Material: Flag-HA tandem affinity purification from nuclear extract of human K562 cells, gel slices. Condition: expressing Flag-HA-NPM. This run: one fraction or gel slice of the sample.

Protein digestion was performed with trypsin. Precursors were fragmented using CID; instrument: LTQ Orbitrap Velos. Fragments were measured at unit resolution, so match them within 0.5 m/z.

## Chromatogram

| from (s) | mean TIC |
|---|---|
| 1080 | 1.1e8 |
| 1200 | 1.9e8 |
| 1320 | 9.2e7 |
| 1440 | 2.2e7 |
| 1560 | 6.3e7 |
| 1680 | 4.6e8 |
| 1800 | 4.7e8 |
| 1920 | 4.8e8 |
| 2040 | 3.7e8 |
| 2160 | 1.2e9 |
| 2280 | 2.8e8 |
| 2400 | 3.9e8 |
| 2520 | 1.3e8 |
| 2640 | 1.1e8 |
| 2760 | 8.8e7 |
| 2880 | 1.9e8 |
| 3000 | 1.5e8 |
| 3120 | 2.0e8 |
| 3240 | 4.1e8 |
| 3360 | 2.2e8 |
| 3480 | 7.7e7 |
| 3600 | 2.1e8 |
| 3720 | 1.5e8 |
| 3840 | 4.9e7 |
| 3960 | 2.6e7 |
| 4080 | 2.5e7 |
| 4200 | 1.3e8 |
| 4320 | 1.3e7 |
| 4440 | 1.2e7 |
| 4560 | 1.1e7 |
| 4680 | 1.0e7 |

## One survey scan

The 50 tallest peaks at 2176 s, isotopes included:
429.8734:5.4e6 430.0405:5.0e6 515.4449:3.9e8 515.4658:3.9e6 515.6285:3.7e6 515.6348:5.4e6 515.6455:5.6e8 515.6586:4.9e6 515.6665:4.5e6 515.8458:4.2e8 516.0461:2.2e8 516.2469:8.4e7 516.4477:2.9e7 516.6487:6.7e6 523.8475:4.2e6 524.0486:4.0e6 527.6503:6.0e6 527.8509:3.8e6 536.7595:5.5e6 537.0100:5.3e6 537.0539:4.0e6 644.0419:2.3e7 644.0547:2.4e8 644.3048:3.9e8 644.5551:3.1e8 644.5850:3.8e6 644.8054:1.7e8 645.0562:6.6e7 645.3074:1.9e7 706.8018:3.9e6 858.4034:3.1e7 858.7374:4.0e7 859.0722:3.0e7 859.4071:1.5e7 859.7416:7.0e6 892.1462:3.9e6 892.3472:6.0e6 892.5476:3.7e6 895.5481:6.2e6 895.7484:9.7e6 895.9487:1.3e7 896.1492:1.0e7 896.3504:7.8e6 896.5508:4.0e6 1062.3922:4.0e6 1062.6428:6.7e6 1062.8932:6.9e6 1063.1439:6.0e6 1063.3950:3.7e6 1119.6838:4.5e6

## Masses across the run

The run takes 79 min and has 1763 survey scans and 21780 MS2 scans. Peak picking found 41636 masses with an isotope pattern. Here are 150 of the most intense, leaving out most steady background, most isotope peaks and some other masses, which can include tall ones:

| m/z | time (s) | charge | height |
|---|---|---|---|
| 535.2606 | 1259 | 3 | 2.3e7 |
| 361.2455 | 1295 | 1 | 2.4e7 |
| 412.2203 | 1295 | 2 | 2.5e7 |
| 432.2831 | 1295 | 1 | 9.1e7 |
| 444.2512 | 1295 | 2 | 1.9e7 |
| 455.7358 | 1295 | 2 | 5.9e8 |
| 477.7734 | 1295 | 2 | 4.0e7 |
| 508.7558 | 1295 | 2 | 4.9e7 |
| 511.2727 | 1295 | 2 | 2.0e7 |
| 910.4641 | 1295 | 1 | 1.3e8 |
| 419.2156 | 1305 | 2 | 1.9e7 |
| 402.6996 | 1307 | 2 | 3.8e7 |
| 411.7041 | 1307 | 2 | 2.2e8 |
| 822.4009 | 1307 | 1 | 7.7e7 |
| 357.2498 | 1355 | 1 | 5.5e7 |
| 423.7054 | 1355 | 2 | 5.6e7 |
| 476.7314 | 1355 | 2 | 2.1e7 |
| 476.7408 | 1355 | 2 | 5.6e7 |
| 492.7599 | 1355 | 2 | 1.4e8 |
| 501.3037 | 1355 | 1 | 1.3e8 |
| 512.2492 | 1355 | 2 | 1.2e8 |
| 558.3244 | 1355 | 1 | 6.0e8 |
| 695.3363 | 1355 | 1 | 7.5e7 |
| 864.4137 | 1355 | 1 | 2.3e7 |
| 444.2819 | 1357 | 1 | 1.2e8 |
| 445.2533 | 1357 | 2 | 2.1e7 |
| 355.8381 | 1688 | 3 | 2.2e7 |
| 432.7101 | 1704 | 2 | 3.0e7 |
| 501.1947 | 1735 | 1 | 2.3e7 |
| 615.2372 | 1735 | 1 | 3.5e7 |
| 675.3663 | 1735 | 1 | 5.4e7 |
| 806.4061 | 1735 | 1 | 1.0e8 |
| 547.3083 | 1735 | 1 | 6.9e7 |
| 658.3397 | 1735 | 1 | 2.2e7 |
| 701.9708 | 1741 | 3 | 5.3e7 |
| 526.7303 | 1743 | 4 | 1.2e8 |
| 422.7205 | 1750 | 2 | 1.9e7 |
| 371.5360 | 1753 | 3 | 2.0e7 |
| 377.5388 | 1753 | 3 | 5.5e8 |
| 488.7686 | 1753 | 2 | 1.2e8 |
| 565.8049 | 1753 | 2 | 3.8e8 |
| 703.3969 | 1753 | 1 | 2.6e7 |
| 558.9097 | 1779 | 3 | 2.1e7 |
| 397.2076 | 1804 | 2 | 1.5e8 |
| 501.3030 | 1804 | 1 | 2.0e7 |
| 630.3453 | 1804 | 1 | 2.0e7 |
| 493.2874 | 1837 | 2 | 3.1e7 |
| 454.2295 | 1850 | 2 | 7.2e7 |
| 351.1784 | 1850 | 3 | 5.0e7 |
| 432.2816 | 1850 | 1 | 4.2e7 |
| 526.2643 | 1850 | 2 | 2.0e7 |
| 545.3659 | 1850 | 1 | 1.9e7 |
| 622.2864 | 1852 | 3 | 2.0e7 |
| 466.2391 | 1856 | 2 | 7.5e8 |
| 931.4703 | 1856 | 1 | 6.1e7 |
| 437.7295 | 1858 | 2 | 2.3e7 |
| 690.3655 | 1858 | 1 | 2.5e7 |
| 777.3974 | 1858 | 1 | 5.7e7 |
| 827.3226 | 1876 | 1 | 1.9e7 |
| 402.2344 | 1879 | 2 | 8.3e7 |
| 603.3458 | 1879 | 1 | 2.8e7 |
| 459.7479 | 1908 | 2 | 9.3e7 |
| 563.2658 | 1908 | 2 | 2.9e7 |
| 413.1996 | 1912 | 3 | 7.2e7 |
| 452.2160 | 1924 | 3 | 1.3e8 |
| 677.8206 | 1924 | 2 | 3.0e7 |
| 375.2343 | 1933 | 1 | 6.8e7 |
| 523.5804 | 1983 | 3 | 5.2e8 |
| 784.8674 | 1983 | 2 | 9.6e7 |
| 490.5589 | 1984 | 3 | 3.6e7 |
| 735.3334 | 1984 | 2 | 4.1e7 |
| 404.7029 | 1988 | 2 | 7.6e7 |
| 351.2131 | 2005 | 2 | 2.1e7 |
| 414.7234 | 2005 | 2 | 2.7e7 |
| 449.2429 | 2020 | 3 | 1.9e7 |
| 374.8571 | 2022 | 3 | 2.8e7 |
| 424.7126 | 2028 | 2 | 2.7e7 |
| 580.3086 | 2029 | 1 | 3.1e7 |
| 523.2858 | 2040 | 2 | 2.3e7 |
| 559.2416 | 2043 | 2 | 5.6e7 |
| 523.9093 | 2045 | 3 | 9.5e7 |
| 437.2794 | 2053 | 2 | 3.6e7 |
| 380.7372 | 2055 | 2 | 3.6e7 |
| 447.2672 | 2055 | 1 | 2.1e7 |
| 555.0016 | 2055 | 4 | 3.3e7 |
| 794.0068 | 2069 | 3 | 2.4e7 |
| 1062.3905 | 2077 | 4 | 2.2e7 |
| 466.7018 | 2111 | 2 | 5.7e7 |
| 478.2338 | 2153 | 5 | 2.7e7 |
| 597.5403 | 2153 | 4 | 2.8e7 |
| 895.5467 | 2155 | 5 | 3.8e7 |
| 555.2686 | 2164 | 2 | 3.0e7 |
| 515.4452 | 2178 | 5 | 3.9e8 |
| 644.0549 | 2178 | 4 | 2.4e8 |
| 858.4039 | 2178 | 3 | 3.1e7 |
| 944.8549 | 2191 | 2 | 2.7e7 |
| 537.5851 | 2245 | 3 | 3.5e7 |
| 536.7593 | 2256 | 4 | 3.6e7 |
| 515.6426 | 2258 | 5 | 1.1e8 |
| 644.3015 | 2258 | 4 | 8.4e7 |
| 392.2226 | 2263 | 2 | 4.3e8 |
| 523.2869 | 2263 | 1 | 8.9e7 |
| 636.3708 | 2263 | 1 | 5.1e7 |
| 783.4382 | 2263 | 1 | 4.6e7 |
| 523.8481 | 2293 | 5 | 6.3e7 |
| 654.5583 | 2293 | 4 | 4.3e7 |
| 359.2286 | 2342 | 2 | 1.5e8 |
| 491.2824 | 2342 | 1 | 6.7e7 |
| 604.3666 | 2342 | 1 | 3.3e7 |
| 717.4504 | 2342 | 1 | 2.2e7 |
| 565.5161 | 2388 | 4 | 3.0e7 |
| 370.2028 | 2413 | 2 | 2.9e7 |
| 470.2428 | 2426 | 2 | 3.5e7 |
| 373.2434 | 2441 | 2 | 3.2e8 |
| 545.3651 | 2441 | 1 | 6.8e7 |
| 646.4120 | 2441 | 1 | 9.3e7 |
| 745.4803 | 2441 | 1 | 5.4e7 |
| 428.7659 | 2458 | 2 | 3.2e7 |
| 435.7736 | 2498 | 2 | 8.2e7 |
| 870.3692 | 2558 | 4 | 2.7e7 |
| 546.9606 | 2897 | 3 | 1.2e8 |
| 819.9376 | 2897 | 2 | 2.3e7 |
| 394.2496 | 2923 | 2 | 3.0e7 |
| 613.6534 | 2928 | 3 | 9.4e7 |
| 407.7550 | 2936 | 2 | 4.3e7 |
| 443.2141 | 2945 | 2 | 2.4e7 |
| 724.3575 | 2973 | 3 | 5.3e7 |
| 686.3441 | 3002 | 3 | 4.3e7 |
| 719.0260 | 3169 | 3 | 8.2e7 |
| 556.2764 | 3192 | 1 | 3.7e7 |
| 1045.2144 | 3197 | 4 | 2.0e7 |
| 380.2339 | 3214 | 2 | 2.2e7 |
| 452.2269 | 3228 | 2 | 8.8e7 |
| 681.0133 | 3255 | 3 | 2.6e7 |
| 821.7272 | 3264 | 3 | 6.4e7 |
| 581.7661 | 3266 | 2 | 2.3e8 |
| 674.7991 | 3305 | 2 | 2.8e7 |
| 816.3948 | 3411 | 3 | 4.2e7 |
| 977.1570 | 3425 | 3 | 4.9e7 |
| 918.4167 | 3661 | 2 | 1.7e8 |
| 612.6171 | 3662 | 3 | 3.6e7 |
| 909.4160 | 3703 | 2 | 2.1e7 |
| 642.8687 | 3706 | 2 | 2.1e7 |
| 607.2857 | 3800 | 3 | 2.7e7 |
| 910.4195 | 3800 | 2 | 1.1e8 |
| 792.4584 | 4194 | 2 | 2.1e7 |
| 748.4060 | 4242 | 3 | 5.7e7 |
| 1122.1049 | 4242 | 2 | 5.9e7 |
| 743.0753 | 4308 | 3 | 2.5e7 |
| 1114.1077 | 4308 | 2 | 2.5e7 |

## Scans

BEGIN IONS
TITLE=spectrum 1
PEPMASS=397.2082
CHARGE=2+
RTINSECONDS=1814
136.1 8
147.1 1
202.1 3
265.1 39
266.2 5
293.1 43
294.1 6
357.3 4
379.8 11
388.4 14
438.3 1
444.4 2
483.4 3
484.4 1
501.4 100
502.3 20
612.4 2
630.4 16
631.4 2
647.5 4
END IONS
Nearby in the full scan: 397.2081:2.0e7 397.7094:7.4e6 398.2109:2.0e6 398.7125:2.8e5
Assignments: 501.4 [y5], 293.1 [b2], 265.1 [a2], 502.3 [y5+i], 630.4 [b6-NH3], 388.4 [parent-H2O²⁺], 136.1 [imm Y], 357.3 [y3], 483.4 [y5-H2O], 631.4 [b6-NH3+i]
Peptide: EYGSPLK
ID confidence: leaning
Runners-up: YEGSPLK (doubtful)

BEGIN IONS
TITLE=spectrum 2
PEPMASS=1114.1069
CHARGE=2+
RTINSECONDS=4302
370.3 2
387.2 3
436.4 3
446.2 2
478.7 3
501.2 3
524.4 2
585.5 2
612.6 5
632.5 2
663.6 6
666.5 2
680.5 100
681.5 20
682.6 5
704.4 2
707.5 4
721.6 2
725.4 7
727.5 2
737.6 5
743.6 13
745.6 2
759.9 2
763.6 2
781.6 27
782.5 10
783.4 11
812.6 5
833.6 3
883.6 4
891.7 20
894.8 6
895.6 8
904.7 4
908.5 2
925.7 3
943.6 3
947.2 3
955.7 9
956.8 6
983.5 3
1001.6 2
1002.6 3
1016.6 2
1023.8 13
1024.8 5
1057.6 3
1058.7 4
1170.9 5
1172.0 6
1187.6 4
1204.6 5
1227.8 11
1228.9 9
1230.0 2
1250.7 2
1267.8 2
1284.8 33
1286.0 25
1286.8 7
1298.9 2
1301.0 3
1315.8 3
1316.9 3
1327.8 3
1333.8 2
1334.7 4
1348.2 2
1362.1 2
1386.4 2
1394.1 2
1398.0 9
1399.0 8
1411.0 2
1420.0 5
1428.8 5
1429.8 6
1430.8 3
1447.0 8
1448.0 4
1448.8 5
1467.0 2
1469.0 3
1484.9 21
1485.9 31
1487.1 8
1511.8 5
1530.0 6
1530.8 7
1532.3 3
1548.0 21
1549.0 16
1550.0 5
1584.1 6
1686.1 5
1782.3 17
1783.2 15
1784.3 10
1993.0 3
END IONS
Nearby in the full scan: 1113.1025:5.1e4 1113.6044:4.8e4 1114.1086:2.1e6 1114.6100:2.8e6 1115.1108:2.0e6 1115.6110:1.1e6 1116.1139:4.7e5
Assignments: 680.5 [y6], 1284.8 [y12], 781.6 [y7], 1286.0 [y12+i], 1548.0 [b15], 1484.9 [y14], 681.5 [y6+i], 891.7 [y17²⁺], 1782.3 [y17], 1549.0 [b15+i], 1783.2 [y17+i], 1023.8 [y9], 743.6 [b7], 1227.8 [y11], 782.5 [y7+i], 1398.0 [y13], 1228.9 [y11+i], 955.7 [y18²⁺], 1399.0 [y13+i], 1530.8 [b15-NH3], 725.4 [b7-H2O], 894.8 [y8], 1584.1 [y15], 1429.8 [b14-NH3], 1530.0 [b15-H2O], 663.6 [y6-NH3], 1170.9 [y10], 1204.6 [b12], 1024.8 [y9+i], 812.6 [b8-H2O], 983.5 [b10-NH3], 943.6 [b9], 925.7 [b9-H2O], 1430.8 [b14-NH3+i], 1315.8 [b13-H2O], 1057.6 [b11], 1333.8 [b13], 446.2 [b4], 1467.0 [y14-H2O], 763.6 [y7-H2O]
Peptide: MSVQPTVSLGGFEITPPVVLR
ID confidence: confident

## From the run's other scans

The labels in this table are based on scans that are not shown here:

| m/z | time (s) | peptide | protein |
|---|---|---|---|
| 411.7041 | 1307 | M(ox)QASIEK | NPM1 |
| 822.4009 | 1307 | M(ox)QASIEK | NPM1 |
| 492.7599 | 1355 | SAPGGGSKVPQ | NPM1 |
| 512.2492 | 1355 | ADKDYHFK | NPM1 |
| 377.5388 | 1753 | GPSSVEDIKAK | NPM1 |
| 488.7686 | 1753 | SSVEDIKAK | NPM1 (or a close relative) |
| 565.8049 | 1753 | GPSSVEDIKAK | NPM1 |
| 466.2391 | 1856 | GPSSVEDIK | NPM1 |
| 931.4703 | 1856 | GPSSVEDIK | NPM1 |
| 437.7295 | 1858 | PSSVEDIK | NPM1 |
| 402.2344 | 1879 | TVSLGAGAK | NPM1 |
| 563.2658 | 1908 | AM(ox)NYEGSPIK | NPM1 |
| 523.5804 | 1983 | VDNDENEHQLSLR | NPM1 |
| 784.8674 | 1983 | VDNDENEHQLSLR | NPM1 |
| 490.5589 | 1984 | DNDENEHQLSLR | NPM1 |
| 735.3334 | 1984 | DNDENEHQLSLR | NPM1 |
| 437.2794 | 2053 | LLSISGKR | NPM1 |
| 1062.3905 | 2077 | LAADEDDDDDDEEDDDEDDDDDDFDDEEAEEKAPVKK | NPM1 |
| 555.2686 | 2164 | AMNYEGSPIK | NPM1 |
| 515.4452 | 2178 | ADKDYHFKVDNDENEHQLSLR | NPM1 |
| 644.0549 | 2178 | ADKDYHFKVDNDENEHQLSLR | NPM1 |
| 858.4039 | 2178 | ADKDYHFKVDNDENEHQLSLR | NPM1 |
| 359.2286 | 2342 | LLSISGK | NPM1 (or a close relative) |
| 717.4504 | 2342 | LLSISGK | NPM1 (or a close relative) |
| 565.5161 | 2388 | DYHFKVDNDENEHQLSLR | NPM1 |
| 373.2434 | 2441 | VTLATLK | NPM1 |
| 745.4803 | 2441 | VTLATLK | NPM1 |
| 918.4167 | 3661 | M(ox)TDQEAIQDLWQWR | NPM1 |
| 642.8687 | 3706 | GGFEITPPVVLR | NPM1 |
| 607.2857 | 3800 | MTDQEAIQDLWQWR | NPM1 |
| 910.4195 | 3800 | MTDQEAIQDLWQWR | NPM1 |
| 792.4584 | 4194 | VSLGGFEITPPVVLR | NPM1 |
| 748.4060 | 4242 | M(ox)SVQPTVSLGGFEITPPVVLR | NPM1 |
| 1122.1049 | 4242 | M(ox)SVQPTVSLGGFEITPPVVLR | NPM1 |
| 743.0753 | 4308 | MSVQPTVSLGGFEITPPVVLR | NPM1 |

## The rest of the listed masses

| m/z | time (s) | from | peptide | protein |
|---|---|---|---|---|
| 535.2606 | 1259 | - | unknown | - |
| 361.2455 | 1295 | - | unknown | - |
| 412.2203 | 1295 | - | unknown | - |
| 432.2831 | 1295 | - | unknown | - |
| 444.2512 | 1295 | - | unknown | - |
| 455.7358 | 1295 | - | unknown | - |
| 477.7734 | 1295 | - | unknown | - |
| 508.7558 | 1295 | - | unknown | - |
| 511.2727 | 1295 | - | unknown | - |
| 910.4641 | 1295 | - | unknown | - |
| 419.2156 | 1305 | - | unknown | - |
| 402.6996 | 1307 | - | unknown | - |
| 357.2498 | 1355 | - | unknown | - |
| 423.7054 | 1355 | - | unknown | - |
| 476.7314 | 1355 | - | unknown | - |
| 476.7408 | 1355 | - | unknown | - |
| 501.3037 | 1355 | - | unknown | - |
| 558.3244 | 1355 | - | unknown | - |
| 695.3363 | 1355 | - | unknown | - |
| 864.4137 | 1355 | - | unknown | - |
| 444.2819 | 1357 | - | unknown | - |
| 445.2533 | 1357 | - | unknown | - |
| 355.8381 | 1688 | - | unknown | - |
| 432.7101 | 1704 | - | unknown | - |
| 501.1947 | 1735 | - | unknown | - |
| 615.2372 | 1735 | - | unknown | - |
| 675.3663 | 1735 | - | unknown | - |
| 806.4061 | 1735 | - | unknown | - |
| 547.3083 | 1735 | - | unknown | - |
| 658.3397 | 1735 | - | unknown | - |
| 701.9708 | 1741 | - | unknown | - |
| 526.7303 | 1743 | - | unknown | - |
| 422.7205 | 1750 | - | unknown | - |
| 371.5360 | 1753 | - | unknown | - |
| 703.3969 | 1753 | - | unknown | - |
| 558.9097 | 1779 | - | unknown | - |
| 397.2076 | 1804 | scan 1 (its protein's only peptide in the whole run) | EYGSPLK (uncertain) | CDK11A (or a close relative), if the peptide is right (rests on one peptide) |
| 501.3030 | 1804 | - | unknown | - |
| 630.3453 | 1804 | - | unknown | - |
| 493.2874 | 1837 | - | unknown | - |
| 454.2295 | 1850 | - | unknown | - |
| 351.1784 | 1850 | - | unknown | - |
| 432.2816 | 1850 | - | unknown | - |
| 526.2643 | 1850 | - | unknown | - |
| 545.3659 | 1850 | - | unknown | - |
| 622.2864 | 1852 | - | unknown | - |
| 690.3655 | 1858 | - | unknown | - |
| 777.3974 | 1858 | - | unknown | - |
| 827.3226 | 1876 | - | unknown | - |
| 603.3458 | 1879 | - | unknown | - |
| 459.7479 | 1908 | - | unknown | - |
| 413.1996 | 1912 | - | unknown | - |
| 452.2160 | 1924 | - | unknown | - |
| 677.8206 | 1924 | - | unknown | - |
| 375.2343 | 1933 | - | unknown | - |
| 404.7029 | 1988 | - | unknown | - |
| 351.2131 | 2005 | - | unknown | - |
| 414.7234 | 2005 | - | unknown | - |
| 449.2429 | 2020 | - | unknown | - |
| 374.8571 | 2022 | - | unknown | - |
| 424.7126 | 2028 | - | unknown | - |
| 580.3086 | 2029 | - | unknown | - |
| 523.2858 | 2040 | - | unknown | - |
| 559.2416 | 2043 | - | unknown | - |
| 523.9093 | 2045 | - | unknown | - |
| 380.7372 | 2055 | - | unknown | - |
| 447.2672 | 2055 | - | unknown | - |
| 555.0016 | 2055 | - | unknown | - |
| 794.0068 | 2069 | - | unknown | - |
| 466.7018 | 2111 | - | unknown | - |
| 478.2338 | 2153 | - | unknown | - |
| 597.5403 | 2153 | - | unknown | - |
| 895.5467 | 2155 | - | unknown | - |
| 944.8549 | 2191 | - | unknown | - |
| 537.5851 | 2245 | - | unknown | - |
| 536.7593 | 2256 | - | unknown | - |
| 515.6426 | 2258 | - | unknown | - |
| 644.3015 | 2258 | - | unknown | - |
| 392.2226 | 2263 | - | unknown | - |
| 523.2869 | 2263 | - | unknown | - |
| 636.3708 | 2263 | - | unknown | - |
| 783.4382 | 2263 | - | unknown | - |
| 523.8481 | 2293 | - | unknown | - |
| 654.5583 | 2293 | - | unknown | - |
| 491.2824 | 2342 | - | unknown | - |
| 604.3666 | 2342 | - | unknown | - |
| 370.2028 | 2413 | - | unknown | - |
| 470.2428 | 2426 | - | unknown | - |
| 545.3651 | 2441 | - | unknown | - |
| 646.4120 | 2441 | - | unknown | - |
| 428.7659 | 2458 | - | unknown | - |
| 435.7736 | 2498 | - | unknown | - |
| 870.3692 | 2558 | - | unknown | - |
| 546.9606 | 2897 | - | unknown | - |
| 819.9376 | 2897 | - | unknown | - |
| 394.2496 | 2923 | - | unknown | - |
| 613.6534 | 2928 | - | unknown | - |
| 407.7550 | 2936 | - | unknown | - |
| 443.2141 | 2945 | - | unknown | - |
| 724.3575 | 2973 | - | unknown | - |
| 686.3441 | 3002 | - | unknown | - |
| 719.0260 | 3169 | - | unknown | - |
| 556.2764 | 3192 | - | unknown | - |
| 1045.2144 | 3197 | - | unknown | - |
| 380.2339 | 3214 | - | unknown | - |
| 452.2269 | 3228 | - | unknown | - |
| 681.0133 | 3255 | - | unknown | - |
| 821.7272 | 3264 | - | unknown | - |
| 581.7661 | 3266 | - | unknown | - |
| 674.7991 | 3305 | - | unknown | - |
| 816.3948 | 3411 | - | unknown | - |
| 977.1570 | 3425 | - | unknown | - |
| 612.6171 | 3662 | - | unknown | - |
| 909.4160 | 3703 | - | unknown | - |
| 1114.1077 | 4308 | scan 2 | MSVQPTVSLGGFEITPPVVLR | NPM1 |

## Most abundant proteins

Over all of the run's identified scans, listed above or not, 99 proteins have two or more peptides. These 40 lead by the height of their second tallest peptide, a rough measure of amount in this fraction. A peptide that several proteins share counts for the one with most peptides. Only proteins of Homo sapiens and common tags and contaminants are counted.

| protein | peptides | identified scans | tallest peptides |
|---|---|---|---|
| Nucleophosmin (NPM1, P06748) | 110 | 575 | 7.5e8 5.5e8 5.3e8 |
| Trypsin (P00761, Sus scrofa), a common contaminant | 13 | 25 | 6.5e7 2.2e7 1.1e7 |
| Keratin, type II cytoskeletal 1 (KRT1, P04264), a common contaminant | 44 | 78 | 1.4e7 1.1e7 9.2e6 |
| Keratin, type I cytoskeletal 10 (KRT10, P13645), a common contaminant | 38 | 53 | 9.8e6 9.5e6 5.8e6 |
| Histone H1.3 (H1-3, P16402) | 11 | 13 | 9.5e6 8.4e6 5.6e6 |
| Keratin, type I cytoskeletal 9 (KRT9, P35527), a common contaminant | 32 | 45 | 7.0e6 5.9e6 5.9e6 |
| Small ribosomal subunit protein eS6 (RPS6, P62753) | 10 | 11 | 8.3e6 4.8e6 2.4e6 |
| Keratin, type I cytoskeletal 14 (KRT14, P02533), a common contaminant | 19 | 22 | 6.3e6 4.6e6 3.0e6 |
| Large ribosomal subunit protein eL6 (RPL6, Q02878) | 16 | 16 | 6.2e6 3.4e6 3.2e6 |
| Keratin, type II cytoskeletal 2 epidermal (KRT2, P35908), a common contaminant | 25 | 26 | 2.5e6 2.2e6 1.7e6 |
| Histone H1.2 (H1-2, P16403) | 3 | 3 | 2.3e6 2.2e6 1.1e6 |
| Tubulin beta chain (TUBB, P07437) | 22 | 32 | 2.0e6 1.9e6 1.1e6 |
| Tubulin alpha-1B chain (TUBA1B, P68363) (or a close relative) | 16 | 25 | 2.4e6 1.7e6 1.6e6 |
| MKI67 FHA domain-interacting nucleolar phosphoprotein (NIFK, Q9BYG3) | 11 | 12 | 2.3e6 1.7e6 1.1e6 |
| Small ribosomal subunit protein eS1 (RPS3A, P61247) | 11 | 14 | 2.1e6 1.6e6 1.2e6 |
| Large ribosomal subunit protein uL2 (RPL8, P62917) | 5 | 5 | 2.2e6 1.6e6 1.5e6 |
| Keratin, type II cytoskeletal 6C (KRT6C, P48668) (or a close relative), a common contaminant | 12 | 13 | 1.6e6 1.4e6 1.1e6 |
| Hemoglobin subunit alpha (HBA, P01966, Bos taurus), a common contaminant | 5 | 7 | 3.0e6 1.3e6 1.2e6 |
| Keratin, type I cytoskeletal 16 (KRT16, P08779), a common contaminant | 13 | 15 | 2.0e6 1.2e6 7.3e5 |
| Large ribosomal subunit protein uL3 (RPL3, P39023) | 11 | 11 | 1.9e6 1.2e6 7.0e5 |
| Probable rRNA-processing protein EBP2 (EBNA1BP2, Q99848) | 7 | 8 | 1.2e6 1.2e6 3.6e5 |
| WD repeat-containing protein 18 (WDR18, Q9BV38) | 7 | 8 | 2.0e6 1.2e6 9.1e5 |
| Large ribosomal subunit protein uL4 (RPL4, P36578) | 16 | 19 | 1.2e6 1.1e6 1.0e6 |
| Histone H1.5 (H1-5, P16401) | 4 | 4 | 1.1e6 1.1e6 8.6e5 |
| Ribosomal protein uL30-like (RPL7L1, Q6DKI1) | 8 | 8 | 1.2e6 9.7e5 5.8e5 |
| Poly(rC)-binding protein 1 (PCBP1, Q15365) | 6 | 7 | 2.2e6 9.6e5 5.1e5 |
| Large ribosomal subunit protein eL13 (RPL13, P26373) | 7 | 8 | 1.9e6 9.2e5 8.6e5 |
| Actin, cytoplasmic 2 (ACTG1, P63261) (or a close relative) | 8 | 9 | 9.6e5 9.0e5 4.3e5 |
| Histone H2A type 1-D (H2AC7, P20671) (or a close relative) | 4 | 4 | 1.7e6 8.8e5 2.0e5 |
| Ribonuclease P protein subunit p30 (RPP30, P78346) | 10 | 13 | 1.6e6 8.1e5 6.9e5 |
| Large ribosomal subunit protein uL30 (RPL7, P18124) | 6 | 6 | 1.8e6 8.0e5 1.8e5 |
| Keratin, type II cytoskeletal 5 (KRT5, P13647), a common contaminant | 10 | 12 | 2.5e6 7.9e5 5.8e5 |
| Small ribosomal subunit protein uS5 (RPS2, P15880) | 5 | 5 | 9.9e5 7.6e5 5.6e5 |
| Ribosome biogenesis protein BRX1 homolog (BRIX1, Q8TDN6) | 11 | 11 | 7.0e5 6.5e5 6.4e5 |
| Histone H1.10 (H1-10, Q92522) | 5 | 6 | 9.6e5 6.5e5 4.5e5 |
| Activator of basal transcription 1 (ABT1, Q9ULW3) | 8 | 8 | 9.8e5 6.3e5 5.3e5 |
| Large ribosomal subunit protein eL19 (RPL19, P84098) | 3 | 3 | 2.2e6 5.8e5 1.1e5 |
| Ribonuclease P protein subunit p38 (RPP38, P78345) | 5 | 5 | 6.6e5 5.7e5 5.1e5 |
| Nucleoplasmin-3 (NPM3, O75607) | 2 | 2 | 6.0e5 5.7e5 |
| U3 small nucleolar RNA-associated protein NOL7 (NOL7, Q9UMY1) | 5 | 5 | 7.0e5 5.3e5 3.3e5 |